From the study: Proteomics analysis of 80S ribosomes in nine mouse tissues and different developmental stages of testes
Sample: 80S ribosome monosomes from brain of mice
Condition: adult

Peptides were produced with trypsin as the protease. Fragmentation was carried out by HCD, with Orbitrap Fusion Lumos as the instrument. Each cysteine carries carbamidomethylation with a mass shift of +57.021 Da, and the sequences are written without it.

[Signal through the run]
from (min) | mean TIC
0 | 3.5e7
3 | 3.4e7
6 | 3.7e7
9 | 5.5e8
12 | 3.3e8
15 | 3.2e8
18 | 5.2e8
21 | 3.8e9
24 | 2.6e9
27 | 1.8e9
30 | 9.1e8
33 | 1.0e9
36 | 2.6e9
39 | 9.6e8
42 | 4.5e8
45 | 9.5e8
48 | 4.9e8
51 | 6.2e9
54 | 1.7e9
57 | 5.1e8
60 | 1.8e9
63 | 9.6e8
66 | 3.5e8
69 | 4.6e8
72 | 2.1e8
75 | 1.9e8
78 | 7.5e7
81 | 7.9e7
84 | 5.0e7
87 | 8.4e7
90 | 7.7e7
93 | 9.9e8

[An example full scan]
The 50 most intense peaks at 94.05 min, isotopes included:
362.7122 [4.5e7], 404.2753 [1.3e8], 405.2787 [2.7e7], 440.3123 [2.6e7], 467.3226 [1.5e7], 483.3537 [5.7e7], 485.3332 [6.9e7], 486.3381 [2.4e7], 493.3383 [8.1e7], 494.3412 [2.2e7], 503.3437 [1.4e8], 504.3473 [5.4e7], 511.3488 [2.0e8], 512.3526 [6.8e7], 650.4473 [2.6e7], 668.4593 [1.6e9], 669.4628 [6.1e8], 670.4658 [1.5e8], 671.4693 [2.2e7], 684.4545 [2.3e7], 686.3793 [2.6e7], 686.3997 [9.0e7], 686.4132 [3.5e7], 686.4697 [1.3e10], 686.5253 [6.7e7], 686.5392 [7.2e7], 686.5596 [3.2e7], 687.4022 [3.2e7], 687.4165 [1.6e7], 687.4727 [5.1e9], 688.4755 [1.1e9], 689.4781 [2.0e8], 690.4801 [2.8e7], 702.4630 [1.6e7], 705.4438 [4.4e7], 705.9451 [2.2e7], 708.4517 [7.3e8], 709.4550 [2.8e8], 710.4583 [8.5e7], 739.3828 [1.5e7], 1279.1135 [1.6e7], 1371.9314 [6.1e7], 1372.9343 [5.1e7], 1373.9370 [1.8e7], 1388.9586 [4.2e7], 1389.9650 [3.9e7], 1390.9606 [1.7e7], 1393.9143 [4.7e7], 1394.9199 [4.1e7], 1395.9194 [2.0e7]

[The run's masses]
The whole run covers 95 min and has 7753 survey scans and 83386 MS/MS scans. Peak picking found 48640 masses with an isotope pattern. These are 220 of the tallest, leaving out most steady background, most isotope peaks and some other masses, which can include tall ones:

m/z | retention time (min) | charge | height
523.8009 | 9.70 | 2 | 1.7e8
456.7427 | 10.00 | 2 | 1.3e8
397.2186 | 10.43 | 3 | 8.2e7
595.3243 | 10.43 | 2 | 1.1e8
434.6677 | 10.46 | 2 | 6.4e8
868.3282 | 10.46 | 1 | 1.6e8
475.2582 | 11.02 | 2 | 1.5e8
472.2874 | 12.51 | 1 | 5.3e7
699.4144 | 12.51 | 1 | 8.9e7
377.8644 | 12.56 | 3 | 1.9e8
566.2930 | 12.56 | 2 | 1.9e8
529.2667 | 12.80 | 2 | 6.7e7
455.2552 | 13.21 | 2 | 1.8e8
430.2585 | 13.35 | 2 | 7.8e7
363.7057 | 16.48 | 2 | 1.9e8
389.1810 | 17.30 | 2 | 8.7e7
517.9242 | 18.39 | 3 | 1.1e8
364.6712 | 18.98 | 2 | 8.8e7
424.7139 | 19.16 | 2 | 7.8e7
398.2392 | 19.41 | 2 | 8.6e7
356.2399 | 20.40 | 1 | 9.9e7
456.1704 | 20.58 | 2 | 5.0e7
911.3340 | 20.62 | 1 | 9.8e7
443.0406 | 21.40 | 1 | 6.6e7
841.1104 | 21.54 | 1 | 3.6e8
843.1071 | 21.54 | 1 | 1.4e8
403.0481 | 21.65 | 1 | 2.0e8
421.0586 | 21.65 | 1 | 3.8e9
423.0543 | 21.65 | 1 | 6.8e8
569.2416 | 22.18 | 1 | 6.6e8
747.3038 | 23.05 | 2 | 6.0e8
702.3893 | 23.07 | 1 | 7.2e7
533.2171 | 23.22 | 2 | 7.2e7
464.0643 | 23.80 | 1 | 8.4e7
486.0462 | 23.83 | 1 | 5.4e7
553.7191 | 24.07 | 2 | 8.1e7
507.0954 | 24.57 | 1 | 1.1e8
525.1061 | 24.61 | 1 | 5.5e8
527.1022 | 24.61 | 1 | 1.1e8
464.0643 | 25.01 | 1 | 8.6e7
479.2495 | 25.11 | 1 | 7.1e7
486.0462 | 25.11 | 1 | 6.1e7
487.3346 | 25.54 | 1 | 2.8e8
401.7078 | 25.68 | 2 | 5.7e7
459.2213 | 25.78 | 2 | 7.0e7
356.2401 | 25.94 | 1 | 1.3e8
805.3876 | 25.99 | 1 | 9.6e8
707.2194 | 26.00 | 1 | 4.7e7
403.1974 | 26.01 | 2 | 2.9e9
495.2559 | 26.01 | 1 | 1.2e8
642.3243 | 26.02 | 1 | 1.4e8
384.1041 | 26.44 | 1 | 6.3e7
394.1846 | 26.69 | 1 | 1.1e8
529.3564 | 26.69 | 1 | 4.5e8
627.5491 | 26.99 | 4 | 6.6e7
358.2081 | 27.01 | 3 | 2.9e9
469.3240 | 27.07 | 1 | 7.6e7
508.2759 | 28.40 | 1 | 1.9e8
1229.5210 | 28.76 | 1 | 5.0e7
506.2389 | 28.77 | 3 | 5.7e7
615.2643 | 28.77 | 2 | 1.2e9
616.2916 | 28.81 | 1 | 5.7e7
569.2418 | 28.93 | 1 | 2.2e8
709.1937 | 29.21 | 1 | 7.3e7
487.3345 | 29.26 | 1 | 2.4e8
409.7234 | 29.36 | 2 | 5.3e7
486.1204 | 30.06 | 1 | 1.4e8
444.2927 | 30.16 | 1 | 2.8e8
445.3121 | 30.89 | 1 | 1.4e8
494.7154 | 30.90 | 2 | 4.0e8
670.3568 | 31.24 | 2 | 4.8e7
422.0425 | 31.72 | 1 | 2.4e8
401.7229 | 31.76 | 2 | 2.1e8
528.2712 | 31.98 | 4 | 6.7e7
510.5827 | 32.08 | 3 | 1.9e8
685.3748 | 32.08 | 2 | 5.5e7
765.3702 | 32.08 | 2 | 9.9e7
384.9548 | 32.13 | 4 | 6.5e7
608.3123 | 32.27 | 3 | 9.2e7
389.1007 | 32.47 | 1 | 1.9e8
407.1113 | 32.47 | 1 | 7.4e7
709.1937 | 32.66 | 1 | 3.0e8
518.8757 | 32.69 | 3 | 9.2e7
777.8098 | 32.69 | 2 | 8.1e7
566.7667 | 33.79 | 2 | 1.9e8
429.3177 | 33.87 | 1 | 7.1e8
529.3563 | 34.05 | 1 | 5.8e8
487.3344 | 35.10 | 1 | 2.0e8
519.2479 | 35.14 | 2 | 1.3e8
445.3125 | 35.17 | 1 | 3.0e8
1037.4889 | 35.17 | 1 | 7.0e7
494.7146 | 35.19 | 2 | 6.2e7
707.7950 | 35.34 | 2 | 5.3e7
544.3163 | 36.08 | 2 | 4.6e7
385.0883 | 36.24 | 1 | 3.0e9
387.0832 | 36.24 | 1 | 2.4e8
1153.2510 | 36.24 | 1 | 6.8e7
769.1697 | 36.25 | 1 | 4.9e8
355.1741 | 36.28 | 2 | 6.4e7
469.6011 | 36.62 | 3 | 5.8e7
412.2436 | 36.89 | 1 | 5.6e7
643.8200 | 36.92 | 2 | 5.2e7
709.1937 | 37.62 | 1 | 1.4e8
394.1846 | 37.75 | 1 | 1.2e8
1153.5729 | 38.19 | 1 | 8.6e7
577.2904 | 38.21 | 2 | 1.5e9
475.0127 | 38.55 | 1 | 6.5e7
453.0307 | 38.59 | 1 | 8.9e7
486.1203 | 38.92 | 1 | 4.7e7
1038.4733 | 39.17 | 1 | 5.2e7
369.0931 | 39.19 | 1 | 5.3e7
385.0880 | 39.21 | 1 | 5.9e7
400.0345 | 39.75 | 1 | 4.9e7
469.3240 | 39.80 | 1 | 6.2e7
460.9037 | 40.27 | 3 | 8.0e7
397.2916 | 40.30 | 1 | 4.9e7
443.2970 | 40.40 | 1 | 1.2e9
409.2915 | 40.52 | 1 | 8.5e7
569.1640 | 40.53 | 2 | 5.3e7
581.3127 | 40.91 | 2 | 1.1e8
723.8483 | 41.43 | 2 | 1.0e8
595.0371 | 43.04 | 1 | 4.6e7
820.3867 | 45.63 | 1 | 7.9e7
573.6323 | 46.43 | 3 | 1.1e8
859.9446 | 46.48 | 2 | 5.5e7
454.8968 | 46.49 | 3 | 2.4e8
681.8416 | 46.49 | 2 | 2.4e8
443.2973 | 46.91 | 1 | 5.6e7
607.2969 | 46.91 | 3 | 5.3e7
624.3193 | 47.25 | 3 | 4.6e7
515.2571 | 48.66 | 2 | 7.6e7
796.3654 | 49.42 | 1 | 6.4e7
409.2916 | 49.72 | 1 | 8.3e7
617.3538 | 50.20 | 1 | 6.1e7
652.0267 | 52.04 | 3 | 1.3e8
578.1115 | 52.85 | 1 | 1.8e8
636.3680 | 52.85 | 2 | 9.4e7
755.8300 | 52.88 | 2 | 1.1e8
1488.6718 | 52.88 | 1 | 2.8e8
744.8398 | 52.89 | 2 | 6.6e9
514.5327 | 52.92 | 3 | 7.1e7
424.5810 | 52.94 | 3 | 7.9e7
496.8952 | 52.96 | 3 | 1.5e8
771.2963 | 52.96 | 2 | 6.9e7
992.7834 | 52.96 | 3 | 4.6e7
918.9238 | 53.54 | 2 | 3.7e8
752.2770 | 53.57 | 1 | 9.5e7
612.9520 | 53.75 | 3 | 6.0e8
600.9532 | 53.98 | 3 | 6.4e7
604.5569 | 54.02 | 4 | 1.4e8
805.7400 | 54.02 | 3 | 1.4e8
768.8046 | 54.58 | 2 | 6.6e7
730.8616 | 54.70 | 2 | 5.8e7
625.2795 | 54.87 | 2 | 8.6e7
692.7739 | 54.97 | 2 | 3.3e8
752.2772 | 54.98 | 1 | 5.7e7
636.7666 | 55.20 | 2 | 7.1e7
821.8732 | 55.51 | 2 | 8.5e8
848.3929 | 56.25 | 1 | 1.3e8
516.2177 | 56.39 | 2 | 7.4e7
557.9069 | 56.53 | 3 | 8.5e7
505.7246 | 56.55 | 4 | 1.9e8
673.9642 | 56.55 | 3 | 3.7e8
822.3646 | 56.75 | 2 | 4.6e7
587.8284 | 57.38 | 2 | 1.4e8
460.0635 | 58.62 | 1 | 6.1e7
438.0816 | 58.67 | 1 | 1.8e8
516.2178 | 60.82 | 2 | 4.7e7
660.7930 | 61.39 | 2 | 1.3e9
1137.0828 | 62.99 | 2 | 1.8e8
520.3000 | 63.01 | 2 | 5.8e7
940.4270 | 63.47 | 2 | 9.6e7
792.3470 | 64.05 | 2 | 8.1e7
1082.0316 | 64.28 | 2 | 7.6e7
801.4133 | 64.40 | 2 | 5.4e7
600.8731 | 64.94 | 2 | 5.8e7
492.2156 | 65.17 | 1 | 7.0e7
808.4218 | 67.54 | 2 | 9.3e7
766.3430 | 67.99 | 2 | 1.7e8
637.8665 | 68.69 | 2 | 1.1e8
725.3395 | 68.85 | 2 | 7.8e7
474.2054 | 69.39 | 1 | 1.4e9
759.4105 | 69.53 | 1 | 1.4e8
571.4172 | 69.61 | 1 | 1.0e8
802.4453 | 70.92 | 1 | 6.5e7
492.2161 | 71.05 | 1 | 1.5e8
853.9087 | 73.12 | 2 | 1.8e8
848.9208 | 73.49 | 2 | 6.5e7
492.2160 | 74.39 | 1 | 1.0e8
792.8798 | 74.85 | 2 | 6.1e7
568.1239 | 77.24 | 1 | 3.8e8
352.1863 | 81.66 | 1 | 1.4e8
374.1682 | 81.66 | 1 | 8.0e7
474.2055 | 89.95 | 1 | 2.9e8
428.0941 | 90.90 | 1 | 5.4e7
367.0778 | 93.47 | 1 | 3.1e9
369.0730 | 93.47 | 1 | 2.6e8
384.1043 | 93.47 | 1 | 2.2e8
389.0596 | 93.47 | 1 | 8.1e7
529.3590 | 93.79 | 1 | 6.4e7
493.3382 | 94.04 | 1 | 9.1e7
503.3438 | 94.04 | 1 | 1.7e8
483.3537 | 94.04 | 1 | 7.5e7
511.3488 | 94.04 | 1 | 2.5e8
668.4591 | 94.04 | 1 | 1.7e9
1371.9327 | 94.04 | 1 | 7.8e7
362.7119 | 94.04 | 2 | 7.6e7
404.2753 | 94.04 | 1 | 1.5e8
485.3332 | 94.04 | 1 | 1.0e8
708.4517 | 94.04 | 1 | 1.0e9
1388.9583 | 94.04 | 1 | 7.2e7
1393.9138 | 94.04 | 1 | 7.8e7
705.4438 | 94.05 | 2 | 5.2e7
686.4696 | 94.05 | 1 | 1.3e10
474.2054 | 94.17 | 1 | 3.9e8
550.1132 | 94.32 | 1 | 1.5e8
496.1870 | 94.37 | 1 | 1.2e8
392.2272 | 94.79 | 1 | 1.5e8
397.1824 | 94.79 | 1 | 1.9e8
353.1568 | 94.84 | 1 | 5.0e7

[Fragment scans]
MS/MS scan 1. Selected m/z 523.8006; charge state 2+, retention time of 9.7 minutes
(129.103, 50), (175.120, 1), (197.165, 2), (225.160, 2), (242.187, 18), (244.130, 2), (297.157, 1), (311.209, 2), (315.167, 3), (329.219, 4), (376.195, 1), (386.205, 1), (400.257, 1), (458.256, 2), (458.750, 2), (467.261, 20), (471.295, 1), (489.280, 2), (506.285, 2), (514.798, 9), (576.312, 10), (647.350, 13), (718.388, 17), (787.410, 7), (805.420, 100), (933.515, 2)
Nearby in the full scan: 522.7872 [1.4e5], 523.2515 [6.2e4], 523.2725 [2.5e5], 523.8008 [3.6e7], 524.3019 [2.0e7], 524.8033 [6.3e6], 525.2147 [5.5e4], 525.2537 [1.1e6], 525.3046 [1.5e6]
Ions assigned:
y1 +R 175.120
y3 +NS 376.195
y4 +L 489.280
y5 +S 576.312
y6 +A 647.350
y7 +A 718.388
y8 +S 805.420
y9 +K 933.515
y9++ 467.261
b2 +LK 242.187
b3 +S 329.219
b4 +A 400.257
b5 +A 471.295
y8-H2O 787.410
y9-H2O++ 458.256
y9-NH3++ 458.750
b2-NH3 225.160
b3-H2O 311.209
p-H2O++ 514.798
internal SLN-H2O 297.157
internal SLN 315.167
internal ASLN 386.205
Match: LKSAASLNSR (prob. 0.99)

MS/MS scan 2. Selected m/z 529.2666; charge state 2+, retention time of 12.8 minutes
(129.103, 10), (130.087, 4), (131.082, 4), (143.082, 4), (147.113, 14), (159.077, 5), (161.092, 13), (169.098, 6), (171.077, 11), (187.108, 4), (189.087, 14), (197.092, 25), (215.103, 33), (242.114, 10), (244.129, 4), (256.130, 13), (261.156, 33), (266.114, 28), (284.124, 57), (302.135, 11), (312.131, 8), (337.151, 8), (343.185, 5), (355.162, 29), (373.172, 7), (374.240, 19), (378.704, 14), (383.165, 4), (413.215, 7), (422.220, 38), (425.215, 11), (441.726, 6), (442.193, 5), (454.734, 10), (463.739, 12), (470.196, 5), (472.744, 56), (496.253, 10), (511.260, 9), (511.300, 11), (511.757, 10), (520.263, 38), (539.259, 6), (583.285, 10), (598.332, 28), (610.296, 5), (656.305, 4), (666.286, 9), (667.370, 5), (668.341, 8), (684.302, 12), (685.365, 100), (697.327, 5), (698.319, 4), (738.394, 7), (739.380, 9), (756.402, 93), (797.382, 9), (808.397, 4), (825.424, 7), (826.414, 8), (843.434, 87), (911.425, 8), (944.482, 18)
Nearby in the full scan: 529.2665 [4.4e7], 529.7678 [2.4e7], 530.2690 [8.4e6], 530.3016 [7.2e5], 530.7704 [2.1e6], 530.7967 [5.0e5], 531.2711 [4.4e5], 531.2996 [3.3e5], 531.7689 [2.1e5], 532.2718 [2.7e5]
Ions assigned:
y1 +K 147.113
y2 +N 261.156
y3 +L 374.240
y4 +H 511.300
y5 +S 598.332
y6 +S 685.365
y6++ 343.185
y7 +A 756.402
y7++ 378.704
y8 +S 843.434
y8++ 422.220
y9 +T 944.482
y9++ 472.744
b2 +[+42.0106]-AT 215.103
b3 +S 302.135
b4 +A 373.172
b7 +SSH 684.302
b8 +L 797.382
b9 +N 911.425
y1-H2O 129.103
y1-NH3 130.087
y2-NH3 244.129
y6-NH3 668.341
y7-H2O 738.394
y7-NH3 739.380
y8-H2O 825.424
y8-NH3 826.414
y8-H2O++ 413.215
y9-H2O++ 463.739
b2-H2O 197.092
b3-H2O 284.124
b4-H2O 355.162
b5-H2O 442.193
b7-H2O 666.286
a2 187.108
a7 656.305
p-H2O++ 520.263
internal SA-CO 131.082
internal SA 159.077
internal TS-CO 161.092
internal TS-H2O 171.077
internal TS 189.087
internal SSH 312.131
internal SSHL 425.215
Match: [+42.0106]-ATSASSHLNK (prob. 0.99)

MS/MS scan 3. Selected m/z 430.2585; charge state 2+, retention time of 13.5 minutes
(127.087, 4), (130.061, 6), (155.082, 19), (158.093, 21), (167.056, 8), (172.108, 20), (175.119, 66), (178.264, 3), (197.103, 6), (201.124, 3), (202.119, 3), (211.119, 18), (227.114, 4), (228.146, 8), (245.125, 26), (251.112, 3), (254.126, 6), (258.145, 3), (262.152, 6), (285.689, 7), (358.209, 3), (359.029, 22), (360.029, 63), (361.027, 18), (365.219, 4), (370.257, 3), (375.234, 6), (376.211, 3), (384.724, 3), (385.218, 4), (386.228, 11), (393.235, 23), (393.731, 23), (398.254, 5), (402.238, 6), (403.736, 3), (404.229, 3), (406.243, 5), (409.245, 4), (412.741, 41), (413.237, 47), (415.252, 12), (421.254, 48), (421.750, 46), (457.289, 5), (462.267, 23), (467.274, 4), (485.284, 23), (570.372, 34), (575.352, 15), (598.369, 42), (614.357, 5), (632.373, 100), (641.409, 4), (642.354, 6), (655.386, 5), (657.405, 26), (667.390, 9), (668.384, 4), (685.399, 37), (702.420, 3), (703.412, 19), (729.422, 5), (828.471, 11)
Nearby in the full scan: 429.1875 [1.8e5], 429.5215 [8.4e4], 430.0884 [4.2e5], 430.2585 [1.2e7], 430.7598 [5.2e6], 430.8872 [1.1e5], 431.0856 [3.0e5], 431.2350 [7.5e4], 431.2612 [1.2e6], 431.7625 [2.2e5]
Ions assigned:
y1 +R 175.119
y2 +S 262.152
y3 +L 375.234
y4 +S 462.267
y6 +IG 632.373
y7 +A 703.412
b2 +RA 228.146
b4 +IG 398.254
b5 +S 485.284
b6 +L 598.369
b7 +S 685.399
y1-NH3 158.093
y2-NH3 245.125
y3-NH3 358.209
y6-H2O 614.357
b2-NH3 211.119
b5-H2O 467.274
b7-H2O 667.390
a4 370.257
a5 457.289
a6 570.372
a7 657.405
p-H2O++ 421.254
p-NH3++ 421.750
internal SL 201.124
internal IGS 258.145
Match: RAIGSLSR (prob. 0.98)

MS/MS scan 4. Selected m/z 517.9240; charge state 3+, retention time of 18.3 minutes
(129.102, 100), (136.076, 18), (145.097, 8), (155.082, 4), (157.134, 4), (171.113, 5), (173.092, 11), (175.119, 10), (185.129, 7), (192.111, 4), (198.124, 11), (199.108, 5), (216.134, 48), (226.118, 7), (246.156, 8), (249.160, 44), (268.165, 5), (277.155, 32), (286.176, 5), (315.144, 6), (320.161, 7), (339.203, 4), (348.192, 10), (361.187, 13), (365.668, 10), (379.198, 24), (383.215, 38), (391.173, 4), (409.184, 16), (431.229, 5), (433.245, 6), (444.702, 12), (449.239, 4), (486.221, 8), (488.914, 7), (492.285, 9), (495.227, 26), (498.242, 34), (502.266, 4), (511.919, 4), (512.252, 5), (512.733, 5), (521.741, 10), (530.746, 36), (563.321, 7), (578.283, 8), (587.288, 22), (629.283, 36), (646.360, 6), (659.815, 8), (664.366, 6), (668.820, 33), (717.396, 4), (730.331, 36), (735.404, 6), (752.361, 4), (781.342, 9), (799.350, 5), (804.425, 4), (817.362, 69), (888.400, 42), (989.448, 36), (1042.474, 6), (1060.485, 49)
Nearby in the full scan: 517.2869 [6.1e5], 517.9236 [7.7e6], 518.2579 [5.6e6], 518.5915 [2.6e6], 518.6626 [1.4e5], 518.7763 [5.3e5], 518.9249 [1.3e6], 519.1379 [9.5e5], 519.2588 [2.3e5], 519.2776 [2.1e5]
Ions assigned:
y1 +R 175.119
y2 +A 246.156
y3 +H 383.215
y3++ 192.111
y4 +D 498.242
y5 +M 629.283
y5++ 315.144
y6 +T 730.331
y6++ 365.668
y7 +S 817.362
y7++ 409.184
y8 +A 888.400
y8++ 444.702
y9 +T 989.448
y9++ 495.227
y10 +A 1060.485
y10++ 530.746
y11++ +L 587.288
y12++ +Y 668.820
y13+++ +K 488.914
b2 +SK 216.134
b3 +Y 379.198
b4 +L 492.285
b5 +A 563.321
b6 +T 664.366
b7 +A 735.404
y7-H2O 799.350
y9-H2O++ 486.221
y10-H2O 1042.474
y10-H2O++ 521.741
y11-H2O++ 578.283
y12-H2O++ 659.815
b2-H2O 198.124
b2-NH3 199.108
b3-H2O 361.187
b6-H2O 646.360
b7-H2O 717.396
b8-H2O 804.425
p-H2O+++ 511.919
p-NH3+++ 512.252
internal AT-CO 145.097
internal AT-H2O 155.082
internal LA-CO 157.134
internal AT 173.092
internal LA 185.129
internal YL-CO 249.160
internal LAT-H2O 268.165
internal YL 277.155
internal LAT 286.176
internal YLA 348.192
internal YLAT 449.239
immonium Y 136.076
Match: SKYLATASTMDHAR (prob. 0.99)

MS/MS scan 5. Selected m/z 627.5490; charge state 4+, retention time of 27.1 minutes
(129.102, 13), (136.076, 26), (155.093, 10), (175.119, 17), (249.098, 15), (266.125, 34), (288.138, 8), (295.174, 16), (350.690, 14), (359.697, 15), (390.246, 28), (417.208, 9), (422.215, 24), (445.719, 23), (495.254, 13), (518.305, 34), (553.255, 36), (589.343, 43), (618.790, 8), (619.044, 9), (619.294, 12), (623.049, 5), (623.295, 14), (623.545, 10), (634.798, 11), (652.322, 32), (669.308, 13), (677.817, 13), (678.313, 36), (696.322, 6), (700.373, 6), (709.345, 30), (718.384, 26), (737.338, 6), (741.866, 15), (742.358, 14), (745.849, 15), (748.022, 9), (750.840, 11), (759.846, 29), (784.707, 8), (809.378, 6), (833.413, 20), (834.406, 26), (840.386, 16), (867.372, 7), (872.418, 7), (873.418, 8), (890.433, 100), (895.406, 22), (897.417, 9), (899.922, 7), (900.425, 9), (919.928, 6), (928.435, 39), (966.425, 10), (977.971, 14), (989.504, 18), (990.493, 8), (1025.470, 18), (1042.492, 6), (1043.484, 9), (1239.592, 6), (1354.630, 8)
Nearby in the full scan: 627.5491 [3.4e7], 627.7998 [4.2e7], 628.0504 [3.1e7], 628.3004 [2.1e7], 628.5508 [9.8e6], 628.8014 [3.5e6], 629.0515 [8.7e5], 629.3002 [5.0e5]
Ions assigned:
y1 +R 175.119
y3 +SK 390.246
y4 +Q 518.305
y5 +A 589.343
y5++ 295.174
y6 +E 718.384
y6++ 359.697
y7 +D 833.413
y7++ 417.208
y8 +G 890.433
y8++ 445.719
y9 +V 989.504
y9++ 495.254
y11 +SY 1239.592
y12 +D 1354.630
y12++ 677.817
y13++ +K 741.866
y15++ +GQ 834.406
y16++ +M 899.922
y17++ +G 928.435
y17+++ 619.294
y18++ +V 977.971
y19++ +M 1043.484
y21+++ +GV 748.022
b2 +HQ 266.125
b4 +GV 422.215
b5 +M 553.255
b6 +V 652.322
b7 +G 709.345
b8 +M 840.386
b9 +G 897.417
b10 +Q 1025.470
b12++ +KD 634.798
b13++ +S 678.313
b14++ +Y 759.846
b15++ +V 809.378
b17++ +GD 895.406
y6-H2O 700.373
y6-H2O++ 350.690
y8-H2O 872.418
y17-NH3++ 919.928
b2-NH3 249.098
b13-H2O++ 669.308
b14-H2O++ 750.840
p-H2O++++ 623.049
p-NH3++++ 623.295
internal GVM 288.138
immonium Y 136.076
p-NH3++++ iso1 623.545
y16++ iso1 900.425
Match: HQGVMVGMGQKDSYVGDEAQSKR (prob. 0.99)

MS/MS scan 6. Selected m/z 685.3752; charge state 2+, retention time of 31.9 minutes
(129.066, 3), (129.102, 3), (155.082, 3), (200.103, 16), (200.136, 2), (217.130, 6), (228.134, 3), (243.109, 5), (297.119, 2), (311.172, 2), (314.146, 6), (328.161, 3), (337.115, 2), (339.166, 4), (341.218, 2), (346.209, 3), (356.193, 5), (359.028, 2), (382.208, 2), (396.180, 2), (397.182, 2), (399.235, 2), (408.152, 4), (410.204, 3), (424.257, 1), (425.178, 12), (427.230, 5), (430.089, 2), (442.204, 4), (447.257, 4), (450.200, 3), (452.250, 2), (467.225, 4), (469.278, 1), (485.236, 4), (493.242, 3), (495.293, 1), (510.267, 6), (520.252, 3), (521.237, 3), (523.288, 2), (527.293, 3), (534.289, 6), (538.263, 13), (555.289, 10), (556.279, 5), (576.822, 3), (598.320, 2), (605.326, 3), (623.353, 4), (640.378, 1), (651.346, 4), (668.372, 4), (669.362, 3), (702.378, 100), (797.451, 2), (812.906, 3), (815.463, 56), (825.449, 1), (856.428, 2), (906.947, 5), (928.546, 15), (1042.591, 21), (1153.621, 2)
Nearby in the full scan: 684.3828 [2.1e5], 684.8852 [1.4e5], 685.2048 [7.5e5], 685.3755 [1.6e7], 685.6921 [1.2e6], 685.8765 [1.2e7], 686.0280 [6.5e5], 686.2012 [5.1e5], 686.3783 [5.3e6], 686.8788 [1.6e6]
Ions assigned:
y4 346.209
y5 +T 447.257
y6 +S 534.289
y7 +A 605.326
y8 +P 702.378
y9 +I 815.463
y10 +I 928.546
y11 +N 1042.591
b2 +GA 129.066
b3 +A 200.103
b4 +Q 328.161
b5 +N 442.204
b6 +I 555.289
b7 +I 668.372
y1-H2O 129.102
y9-H2O 797.451
y12-NH3 1153.621
y12-H2O++ 576.822
b5-NH3 425.178
b6-NH3 538.263
b7-NH3 651.346
a6 527.293
a7 640.378
internal NI 228.134
internal QN 243.109
internal AQN 314.146
internal NII 341.218
internal QNI 356.193
internal AQNI 427.230
internal QNII 469.278
internal PASTGA 485.236
Match: GAAQNIIPASTGAAK (prob. 0.99)

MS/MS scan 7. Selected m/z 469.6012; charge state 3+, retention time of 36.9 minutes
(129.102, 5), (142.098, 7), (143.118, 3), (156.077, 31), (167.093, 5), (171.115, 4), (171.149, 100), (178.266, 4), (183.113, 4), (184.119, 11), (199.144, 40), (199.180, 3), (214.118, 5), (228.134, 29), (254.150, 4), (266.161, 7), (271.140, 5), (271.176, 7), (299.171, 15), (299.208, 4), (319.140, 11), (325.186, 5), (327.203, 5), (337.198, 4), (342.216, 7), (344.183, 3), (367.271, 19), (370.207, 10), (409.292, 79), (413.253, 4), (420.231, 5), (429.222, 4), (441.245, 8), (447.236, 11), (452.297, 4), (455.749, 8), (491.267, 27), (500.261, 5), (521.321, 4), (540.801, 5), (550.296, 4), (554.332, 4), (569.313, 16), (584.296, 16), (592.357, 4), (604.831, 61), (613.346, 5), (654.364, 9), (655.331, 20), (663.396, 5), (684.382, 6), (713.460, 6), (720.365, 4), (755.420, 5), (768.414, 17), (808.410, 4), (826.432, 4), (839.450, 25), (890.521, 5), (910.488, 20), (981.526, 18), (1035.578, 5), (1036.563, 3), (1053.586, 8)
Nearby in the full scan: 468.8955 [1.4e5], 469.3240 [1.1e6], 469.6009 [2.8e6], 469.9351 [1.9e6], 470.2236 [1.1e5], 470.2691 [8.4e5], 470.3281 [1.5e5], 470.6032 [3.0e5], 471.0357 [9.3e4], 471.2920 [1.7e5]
Ions assigned:
y1 +H 156.077
y2 +Y 319.140
y3 +K 447.236
y4 +H 584.296
y5 +A 655.331
y6 +L 768.414
y7 +A 839.450
y7++ 420.231
y8 +A 910.488
y8++ 455.749
y9 +A 981.526
y9++ 491.267
y10++ +V 540.801
y11++ +G 569.313
y12++ +A 604.831
y13++ +V 654.364
b2 +VV 199.144
b4 +AG 327.203
y3-H2O 429.222
a2 171.149
a4 299.208
internal AAA 214.118
internal VAG 228.134
internal HK 266.161
internal AGVA 299.171
internal AHK 337.198
internal AHKY 500.261
Match: VVAGVAAALAHKYH (prob. 0.99)

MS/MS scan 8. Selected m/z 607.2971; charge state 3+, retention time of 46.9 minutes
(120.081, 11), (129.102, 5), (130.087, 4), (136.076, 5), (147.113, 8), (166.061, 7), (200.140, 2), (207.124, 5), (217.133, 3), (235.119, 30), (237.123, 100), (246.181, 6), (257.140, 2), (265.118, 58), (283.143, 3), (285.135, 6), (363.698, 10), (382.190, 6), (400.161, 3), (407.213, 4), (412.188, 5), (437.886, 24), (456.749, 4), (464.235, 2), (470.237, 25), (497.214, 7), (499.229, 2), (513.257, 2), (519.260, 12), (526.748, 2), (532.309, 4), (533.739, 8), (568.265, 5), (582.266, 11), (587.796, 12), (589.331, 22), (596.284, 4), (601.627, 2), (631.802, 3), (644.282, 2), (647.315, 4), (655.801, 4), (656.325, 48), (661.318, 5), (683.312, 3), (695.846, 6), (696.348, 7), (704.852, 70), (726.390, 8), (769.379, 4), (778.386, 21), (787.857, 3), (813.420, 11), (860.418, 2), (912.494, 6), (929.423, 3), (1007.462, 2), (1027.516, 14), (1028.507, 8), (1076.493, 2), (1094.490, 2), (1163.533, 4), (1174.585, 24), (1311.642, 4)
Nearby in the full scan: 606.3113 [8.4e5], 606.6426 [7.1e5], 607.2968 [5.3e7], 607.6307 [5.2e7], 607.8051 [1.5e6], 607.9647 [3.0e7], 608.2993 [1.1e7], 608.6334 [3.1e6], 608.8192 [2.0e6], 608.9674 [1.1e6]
Ions assigned:
y1 +K 147.113
y2 +V 246.181
y5 +SAQ 532.309
y6 +G 589.331
y7 +H 726.390
y7++ 363.698
y8 +S 813.420
y8++ 407.213
y9 +V 912.494
y9++ 456.749
y10 +D 1027.516
y11 +F 1174.585
y11++ 587.796
y12 +H 1311.642
y12++ 656.325
y13++ +P 704.852
y13+++ 470.237
y14++ +F 778.386
y14+++ 519.260
b2 +TY 265.118
b3 +F 412.188
b8 1007.462
b9 +S 1094.490
b14++ 787.857
y1-H2O 129.102
y1-NH3 130.087
y12-H2O++ 647.315
y13-H2O++ 695.846
y14-H2O++ 769.379
b9-H2O 1076.493
a2 237.123
p-NH3+++ 601.627
internal PH-CO 207.124
internal PH 235.119
internal HF-CO 257.140
internal HF 285.135
internal FPH 382.190
internal HFD 400.161
internal PHFD 497.214
internal HFDV 499.229
internal PHFDV 596.284
internal PHFDVS 683.312
immonium F 120.081
immonium Y 136.076
y13-H2O++ iso1 696.348
Match: TYFPHFDVSHGSAQVK (prob. 0.99)

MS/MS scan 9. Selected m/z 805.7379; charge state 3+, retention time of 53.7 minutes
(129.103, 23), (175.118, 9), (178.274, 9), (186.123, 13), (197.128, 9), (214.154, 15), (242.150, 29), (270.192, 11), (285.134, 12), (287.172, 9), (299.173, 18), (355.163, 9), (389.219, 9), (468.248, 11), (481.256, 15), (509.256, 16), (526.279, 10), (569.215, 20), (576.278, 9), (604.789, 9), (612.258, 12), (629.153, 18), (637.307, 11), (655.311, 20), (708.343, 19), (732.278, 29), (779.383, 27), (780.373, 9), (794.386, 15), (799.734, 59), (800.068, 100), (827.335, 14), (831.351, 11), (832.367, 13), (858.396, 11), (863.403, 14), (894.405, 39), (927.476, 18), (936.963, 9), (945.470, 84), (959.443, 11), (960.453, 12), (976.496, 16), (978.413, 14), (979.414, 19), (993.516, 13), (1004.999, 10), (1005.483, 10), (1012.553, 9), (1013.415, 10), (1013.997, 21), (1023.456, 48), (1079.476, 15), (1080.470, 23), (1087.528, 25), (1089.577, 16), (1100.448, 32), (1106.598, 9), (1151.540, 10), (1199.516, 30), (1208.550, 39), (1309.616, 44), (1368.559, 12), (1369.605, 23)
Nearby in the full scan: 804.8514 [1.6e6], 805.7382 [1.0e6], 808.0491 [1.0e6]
Ions assigned:
y1 +R 175.118
y5 637.307
y6 +A 708.343
y7 +A 779.383
y8 +D 894.405
y9 +E 1023.456
y10 +K 1151.540
y10++ 576.278
y11 +G 1208.550
y11++ 604.789
y12 +T 1309.616
y12++ 655.311
y17++ 945.470
y18++ +H 1013.997
y19++ +F 1087.528
b2 +QL 242.150
b3 +F 389.219
b4 +H 526.279
b8 993.516
b9 +I 1106.598
y17-NH3++ 936.963
y18-H2O++ 1004.999
y18-NH3++ 1005.483
b4-NH3 509.256
b7-NH3 863.403
b8-NH3 976.496
b9-NH3 1089.577
a2 214.154
p-H2O+++ 799.734
p-NH3+++ 800.068
internal GK 186.123
internal FH 285.134
internal TGK 287.172
internal PEQ 355.163
internal PEQL 468.248
Match: QLFHPEQLITGKEDAANNYAR (prob. 0.99)

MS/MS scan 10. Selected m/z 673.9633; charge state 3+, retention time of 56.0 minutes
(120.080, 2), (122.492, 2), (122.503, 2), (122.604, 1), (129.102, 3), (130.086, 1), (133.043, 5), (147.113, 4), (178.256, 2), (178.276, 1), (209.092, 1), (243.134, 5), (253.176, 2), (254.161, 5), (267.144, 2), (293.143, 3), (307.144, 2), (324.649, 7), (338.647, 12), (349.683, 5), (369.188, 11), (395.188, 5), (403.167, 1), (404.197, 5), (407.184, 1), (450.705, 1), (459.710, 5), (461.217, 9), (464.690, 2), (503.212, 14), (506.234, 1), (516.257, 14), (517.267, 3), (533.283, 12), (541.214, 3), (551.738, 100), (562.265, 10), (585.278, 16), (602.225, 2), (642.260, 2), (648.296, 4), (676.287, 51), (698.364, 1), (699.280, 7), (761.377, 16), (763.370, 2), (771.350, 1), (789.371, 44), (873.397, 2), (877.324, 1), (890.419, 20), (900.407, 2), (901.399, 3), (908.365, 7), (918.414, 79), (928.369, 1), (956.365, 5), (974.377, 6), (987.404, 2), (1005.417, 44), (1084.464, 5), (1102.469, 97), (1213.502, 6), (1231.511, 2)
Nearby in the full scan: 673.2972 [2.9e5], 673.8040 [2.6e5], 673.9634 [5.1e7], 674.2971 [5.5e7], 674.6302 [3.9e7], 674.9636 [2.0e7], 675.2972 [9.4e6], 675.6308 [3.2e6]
Ions assigned:
y1 +K 147.113
y2 +C 307.144
y6++ 404.197
b9 1084.464
b10 +E 1213.502
y1-H2O 129.102
y1-NH3 130.086
y6-H2O 789.371
y6-H2O++ 395.188
y7-H2O 918.414
y7-H2O++ 459.710
immonium C(cam) 133.043
Match: GLM[+15.9949]CPDHKEEVTHYCK (prob. 0.90)

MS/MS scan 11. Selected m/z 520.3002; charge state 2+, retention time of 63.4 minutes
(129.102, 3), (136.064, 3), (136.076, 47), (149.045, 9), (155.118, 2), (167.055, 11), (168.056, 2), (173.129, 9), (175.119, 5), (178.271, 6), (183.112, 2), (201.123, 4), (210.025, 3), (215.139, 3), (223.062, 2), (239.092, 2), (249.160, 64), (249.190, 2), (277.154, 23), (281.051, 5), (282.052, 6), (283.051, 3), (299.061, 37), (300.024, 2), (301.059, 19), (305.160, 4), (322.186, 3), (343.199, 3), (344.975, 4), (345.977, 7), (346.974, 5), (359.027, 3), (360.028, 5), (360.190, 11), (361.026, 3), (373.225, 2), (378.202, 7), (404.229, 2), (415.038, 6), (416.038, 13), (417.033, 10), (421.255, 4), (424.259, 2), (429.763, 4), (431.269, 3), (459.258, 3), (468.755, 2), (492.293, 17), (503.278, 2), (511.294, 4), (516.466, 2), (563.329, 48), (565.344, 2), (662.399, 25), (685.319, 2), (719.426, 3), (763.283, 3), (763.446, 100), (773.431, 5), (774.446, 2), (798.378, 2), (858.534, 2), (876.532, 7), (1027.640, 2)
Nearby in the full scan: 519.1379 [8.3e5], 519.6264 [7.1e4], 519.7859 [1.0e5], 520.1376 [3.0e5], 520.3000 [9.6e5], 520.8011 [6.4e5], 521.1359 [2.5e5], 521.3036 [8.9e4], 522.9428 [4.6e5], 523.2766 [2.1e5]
Ions assigned:
y1 +R 175.119
y2 +F 322.186
y3 +V 421.255
y4 +A 492.293
y5 +A 563.329
y6 +V 662.399
y7 +T 763.446
y8 +L 876.532
b2 +YL 277.154
b3 +T 378.202
y2-NH3 305.160
y3-NH3 404.229
y7-H2O++ 373.225
y8-H2O++ 429.763
b3-H2O 360.190
b4-H2O 459.258
a2 249.160
p-H2O++ 511.294
internal TV-CO 173.129
internal TV-H2O 183.112
internal TV 201.123
internal LT 215.139
internal TVAA 343.199
immonium Y 136.076
Match: YLTVAAVFR (prob. 0.99)

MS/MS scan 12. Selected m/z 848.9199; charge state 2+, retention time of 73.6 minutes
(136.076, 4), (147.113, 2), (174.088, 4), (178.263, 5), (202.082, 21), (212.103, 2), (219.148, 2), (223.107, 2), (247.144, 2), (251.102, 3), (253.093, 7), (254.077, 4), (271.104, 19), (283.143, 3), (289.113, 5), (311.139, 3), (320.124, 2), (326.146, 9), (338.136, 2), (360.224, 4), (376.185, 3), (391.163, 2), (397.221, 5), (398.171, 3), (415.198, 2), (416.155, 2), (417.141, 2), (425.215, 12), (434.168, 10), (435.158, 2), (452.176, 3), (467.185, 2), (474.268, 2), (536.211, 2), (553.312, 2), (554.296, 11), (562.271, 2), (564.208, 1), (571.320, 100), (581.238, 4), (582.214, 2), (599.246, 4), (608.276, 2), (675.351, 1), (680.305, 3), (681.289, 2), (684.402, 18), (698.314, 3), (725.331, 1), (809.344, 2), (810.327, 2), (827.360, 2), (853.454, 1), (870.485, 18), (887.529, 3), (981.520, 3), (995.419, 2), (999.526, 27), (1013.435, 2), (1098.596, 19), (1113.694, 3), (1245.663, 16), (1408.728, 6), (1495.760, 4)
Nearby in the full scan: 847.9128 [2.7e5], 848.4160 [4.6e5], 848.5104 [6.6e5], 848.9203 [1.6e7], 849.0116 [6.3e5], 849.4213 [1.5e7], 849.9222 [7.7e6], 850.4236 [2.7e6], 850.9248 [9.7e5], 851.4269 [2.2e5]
Ions assigned:
y1 +K 147.113
y3 +NV 360.224
y4 +N 474.268
y5 +P 571.320
y6 +I 684.402
y7 +W 870.485
y8 +E 999.526
y9 +V 1098.596
y10 +F 1245.663
y11 +Y 1408.728
y12 +S 1495.760
b2 +NS 202.082
b3 +S 289.113
b4 +Y 452.176
b5 +F 599.246
b6 +V 698.314
b7 +E 827.360
b8 +W 1013.435
y5-NH3 554.296
y7-NH3 853.454
y8-H2O 981.520
b3-H2O 271.104
b4-H2O 434.168
b5-H2O 581.238
b5-NH3 582.214
b6-H2O 680.305
b6-NH3 681.289
b7-H2O 809.344
b7-NH3 810.327
b8-H2O 995.419
a2 174.088
internal PN 212.103
internal FV-CO 219.148
internal SY-CO 223.107
internal FV 247.144
internal SY 251.102
internal YF-CO 283.143
internal YF 311.139
internal SSY-H2O 320.124
internal PNN 326.146
internal SSY 338.136
internal FVE 376.185
internal WIP 397.221
internal SYF 398.171
internal VEW 415.198
internal PNNV 425.215
immonium Y 136.076
Match: NSSYFVEWIPNNVK (prob. 0.99)

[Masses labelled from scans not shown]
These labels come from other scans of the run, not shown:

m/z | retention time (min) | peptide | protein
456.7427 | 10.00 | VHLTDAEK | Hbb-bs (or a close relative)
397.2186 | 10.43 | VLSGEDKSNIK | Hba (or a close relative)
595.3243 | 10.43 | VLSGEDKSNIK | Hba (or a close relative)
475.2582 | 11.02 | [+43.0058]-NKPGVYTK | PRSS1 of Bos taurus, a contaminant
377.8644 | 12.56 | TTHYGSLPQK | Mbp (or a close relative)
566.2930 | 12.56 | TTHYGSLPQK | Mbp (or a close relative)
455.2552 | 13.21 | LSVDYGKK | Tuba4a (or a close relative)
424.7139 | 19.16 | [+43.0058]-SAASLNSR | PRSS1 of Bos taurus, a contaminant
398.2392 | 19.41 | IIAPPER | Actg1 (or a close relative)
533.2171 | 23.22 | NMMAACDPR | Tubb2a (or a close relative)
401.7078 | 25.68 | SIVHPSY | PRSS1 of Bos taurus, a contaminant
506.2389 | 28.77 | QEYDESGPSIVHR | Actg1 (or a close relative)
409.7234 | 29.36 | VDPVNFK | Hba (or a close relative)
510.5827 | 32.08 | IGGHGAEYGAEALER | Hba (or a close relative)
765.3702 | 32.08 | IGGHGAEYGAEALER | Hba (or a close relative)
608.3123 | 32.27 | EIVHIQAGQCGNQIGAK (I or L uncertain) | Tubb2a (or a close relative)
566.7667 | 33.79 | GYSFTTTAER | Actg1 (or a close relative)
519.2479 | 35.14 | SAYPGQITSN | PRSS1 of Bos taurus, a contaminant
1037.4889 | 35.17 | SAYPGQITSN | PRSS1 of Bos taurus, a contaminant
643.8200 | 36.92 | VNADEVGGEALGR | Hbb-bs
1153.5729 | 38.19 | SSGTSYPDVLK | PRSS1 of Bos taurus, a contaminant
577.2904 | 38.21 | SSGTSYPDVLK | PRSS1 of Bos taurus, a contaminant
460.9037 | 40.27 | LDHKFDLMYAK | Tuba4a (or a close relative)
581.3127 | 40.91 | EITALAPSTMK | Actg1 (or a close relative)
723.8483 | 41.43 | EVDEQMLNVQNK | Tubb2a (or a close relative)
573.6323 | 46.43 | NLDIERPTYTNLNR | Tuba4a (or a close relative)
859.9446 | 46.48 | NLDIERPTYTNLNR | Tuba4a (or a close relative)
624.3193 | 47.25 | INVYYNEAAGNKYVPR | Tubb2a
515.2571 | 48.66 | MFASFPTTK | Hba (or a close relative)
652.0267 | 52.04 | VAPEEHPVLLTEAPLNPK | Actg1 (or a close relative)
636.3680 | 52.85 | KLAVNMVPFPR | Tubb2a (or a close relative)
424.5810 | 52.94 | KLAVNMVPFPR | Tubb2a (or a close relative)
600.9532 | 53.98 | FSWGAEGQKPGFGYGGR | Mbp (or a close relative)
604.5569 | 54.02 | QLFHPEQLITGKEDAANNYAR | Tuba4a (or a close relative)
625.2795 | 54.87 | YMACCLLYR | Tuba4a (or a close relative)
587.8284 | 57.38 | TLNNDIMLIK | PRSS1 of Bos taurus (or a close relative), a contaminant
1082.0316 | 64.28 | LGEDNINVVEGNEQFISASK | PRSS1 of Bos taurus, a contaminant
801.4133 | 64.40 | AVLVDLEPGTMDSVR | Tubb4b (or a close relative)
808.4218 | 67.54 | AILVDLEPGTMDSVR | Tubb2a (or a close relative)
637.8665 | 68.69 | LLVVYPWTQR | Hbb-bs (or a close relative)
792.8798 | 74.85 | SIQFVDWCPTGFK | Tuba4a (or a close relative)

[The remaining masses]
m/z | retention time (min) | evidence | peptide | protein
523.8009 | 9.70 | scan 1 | LKSAASLNSR | PRSS1 of Bos taurus, a contaminant
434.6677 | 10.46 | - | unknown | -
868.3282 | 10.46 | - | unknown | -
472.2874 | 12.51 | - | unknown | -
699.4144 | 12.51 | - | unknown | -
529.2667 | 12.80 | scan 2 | [+42.0106]-ATSASSHLNK | Glul
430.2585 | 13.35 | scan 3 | RAIGSLSR | Hadha
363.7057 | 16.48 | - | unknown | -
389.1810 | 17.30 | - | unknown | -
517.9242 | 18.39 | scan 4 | SKYLATASTMDHAR | Mbp (or a close relative)
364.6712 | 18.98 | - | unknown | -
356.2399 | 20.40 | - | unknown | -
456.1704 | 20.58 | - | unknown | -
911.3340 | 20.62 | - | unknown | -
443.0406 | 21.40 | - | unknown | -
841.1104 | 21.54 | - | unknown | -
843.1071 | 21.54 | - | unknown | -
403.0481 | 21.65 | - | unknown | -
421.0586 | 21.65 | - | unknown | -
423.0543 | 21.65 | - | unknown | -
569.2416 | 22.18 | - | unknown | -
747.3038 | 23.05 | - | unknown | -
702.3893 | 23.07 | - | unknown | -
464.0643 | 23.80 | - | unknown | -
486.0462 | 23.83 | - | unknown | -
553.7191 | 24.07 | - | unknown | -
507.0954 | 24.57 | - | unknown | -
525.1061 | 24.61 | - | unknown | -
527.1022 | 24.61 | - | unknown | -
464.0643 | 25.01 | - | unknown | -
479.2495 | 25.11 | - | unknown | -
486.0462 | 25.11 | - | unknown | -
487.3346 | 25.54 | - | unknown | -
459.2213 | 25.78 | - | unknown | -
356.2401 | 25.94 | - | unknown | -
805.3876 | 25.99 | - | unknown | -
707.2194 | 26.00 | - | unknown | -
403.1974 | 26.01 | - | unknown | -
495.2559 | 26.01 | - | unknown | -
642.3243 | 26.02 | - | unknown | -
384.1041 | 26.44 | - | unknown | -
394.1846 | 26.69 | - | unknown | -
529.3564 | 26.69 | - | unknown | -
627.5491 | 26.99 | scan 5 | HQGVMVGMGQKDSYVGDEAQSKR | Actg1 (or a close relative)
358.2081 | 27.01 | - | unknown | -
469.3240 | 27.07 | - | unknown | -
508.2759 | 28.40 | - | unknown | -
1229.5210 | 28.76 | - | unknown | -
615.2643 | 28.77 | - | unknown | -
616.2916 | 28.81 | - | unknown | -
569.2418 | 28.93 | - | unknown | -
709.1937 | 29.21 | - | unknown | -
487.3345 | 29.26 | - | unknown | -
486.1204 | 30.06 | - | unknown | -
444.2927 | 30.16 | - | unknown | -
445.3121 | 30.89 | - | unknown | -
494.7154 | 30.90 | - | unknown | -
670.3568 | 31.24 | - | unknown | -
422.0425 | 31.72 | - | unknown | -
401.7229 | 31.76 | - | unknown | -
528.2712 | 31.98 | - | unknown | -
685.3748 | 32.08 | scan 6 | GAAQNIIPASTGAAK | Gapdh
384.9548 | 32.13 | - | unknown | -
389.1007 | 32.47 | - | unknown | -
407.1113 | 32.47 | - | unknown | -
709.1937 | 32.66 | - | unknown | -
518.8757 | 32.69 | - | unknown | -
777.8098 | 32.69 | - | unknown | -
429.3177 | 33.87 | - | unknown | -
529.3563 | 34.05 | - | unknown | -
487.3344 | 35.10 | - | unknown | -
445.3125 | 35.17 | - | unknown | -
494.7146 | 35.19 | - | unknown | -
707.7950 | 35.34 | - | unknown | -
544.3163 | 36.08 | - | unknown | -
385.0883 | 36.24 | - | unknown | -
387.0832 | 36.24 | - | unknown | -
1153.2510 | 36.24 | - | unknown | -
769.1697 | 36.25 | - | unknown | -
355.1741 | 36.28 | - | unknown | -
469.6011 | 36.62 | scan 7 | VVAGVAAALAHKYH | Hbb-bs
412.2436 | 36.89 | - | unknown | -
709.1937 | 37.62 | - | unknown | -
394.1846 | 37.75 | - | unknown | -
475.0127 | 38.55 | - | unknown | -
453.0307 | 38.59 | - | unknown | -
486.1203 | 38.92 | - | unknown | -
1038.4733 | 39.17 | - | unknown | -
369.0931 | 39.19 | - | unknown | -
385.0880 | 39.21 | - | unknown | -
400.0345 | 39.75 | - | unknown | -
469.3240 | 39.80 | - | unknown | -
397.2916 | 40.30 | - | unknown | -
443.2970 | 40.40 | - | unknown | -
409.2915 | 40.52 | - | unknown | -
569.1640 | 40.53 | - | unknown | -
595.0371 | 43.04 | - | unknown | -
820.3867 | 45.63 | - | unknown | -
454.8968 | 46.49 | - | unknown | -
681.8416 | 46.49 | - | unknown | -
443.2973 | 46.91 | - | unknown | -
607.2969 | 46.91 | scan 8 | TYFPHFDVSHGSAQVK | Hba (or a close relative)
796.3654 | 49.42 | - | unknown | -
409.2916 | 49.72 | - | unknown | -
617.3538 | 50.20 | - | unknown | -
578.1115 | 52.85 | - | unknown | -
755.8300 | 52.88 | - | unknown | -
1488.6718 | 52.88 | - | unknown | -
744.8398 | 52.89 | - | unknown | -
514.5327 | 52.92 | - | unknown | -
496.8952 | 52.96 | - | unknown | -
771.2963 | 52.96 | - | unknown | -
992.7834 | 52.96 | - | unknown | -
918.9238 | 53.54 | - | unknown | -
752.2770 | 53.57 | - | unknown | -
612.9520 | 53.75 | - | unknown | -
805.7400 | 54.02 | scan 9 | QLFHPEQLITGKEDAANNYAR | Tuba4a (or a close relative)
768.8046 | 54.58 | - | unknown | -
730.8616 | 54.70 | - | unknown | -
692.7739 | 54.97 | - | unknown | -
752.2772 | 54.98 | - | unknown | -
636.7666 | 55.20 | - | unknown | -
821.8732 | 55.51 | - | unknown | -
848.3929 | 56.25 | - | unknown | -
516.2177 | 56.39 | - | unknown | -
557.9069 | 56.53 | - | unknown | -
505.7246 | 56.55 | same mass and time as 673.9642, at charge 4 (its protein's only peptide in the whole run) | GLM[+15.9949]CPDHKEEVTHYCK | Trim46 (rests on one peptide)
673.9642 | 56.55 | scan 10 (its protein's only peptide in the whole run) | GLM[+15.9949]CPDHKEEVTHYCK | Trim46 (rests on one peptide)
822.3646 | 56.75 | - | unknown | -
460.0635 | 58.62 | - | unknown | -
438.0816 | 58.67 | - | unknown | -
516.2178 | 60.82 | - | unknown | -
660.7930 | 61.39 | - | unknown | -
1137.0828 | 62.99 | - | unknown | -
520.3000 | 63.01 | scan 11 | YLTVAAVFR | Tubb4b (or a close relative)
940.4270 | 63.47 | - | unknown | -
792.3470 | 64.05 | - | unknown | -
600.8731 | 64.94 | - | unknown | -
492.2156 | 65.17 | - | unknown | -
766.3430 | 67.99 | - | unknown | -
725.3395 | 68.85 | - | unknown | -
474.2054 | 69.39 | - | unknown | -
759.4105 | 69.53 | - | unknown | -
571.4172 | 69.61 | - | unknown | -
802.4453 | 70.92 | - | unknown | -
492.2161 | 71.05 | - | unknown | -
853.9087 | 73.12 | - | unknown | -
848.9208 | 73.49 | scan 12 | NSSYFVEWIPNNVK | Tubb2a (or a close relative)
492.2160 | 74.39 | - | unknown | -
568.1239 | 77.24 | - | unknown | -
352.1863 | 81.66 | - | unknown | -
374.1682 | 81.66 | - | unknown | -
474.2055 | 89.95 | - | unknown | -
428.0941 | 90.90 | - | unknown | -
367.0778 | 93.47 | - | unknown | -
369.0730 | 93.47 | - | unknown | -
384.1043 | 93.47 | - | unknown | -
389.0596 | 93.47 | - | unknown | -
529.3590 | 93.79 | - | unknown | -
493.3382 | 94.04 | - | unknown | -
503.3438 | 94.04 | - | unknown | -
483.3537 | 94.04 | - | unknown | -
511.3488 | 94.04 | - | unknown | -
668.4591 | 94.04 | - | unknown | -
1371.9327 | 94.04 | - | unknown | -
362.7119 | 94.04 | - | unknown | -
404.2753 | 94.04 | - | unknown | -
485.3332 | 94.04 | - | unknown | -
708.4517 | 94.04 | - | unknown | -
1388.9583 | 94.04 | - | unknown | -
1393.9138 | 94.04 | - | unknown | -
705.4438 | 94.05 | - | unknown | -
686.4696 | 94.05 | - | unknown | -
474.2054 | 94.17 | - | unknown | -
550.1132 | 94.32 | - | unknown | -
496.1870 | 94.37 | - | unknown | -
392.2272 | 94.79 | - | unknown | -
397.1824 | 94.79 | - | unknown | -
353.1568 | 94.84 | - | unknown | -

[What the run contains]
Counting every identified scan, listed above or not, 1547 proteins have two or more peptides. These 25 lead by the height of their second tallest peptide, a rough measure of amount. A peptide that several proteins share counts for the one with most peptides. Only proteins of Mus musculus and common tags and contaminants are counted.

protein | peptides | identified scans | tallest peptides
Serine protease 1 (PRSS1, P00760, Bos taurus), a common contaminant | 42 | 122 | 1.5e9 1.3e9 1.7e8
Actin, cytoplasmic 2 (Actg1, P63260) | 48 | 140 | 2.4e8 1.9e8 1.3e8
Tubulin alpha-4A chain (Tuba4a, P68368) | 44 | 115 | 2.4e8 1.8e8 1.4e8
Isoform 4 of Myelin basic protein (Mbp, P04370-4) | 30 | 89 | 1.9e8 1.7e8 1.5e8
Tubulin beta-2A chain (Tubb2a, Q7TMM9) | 45 | 183 | 1.1e8 1.1e8 1.0e8
Beta-globin (Hbb-bs, A8DUK4) | 33 | 57 | 1.3e8 1.1e8 5.8e7
Hemoglobin subunit alpha (Hba, P01942) | 13 | 29 | 1.9e8 1.1e8 7.6e7
Trifunctional enzyme subunit alpha, mitochondrial (Hadha, Q8BMS1) | 16 | 16 | 7.8e7 7.3e7 8.1e5
Glyceraldehyde-3-phosphate dehydrogenase (Gapdh, P16858) | 29 | 57 | 6.0e7 5.5e7 2.7e7
Tubulin beta-4B chain (Tubb4b, P68372) | 9 | 34 | 5.8e7 5.4e7 4.0e7
Tubulin alpha-1A chain (Tuba1a, P68369) (or a close relative) | 10 | 17 | 9.7e7 3.5e7 1.6e7
14-3-3 protein zeta/delta (Ywhaz, P63101) | 24 | 44 | 3.5e7 3.1e7 3.1e7
Heat shock cognate 71 kDa protein (Hspa8, P63017) | 41 | 87 | 3.0e7 3.0e7 2.5e7
Dihydropyrimidinase-related protein 2 (Dpysl2, O08553) | 31 | 65 | 3.3e7 3.0e7 2.9e7
Creatine kinase B-type (Ckb, Q04447) | 24 | 66 | 2.8e7 2.6e7 2.2e7
Clathrin heavy chain 1 (Cltc, Q68FD5) | 100 | 149 | 3.1e7 2.4e7 1.9e7
Fructose-bisphosphate aldolase A (Aldoa, P05064) | 41 | 65 | 3.4e7 2.4e7 2.0e7
Peptidyl-prolyl cis-trans isomerase A (Ppia, P17742) | 16 | 29 | 2.4e7 2.3e7 1.5e7
Pyruvate dehydrogenase E1 component subunit alpha, somatic form, mitochondrial (Pdha1, P35486) | 42 | 76 | 3.1e7 2.2e7 2.0e7
Pyruvate dehydrogenase E1 component subunit beta, mitochondrial (Pdhb, Q9D051) | 22 | 48 | 2.4e7 2.1e7 1.9e7
Malate dehydrogenase, cytoplasmic (Mdh1, P14152) | 18 | 26 | 2.2e7 2.0e7 1.5e7
Sodium/potassium-transporting ATPase subunit alpha-3 (Atp1a3, Q6PIC6) | 57 | 89 | 2.2e7 1.9e7 1.5e7
Guanine nucleotide-binding protein G(I)/G(S)/G(T) subunit beta-2 (Gnb2, P62880) | 14 | 24 | 2.8e7 1.9e7 1.1e7
Triosephosphate isomerase (Tpi1, P17751) | 22 | 37 | 2.0e7 1.7e7 1.6e7
Glutamine synthetase (Glul, P15105) | 22 | 34 | 6.7e7 1.7e7 1.5e7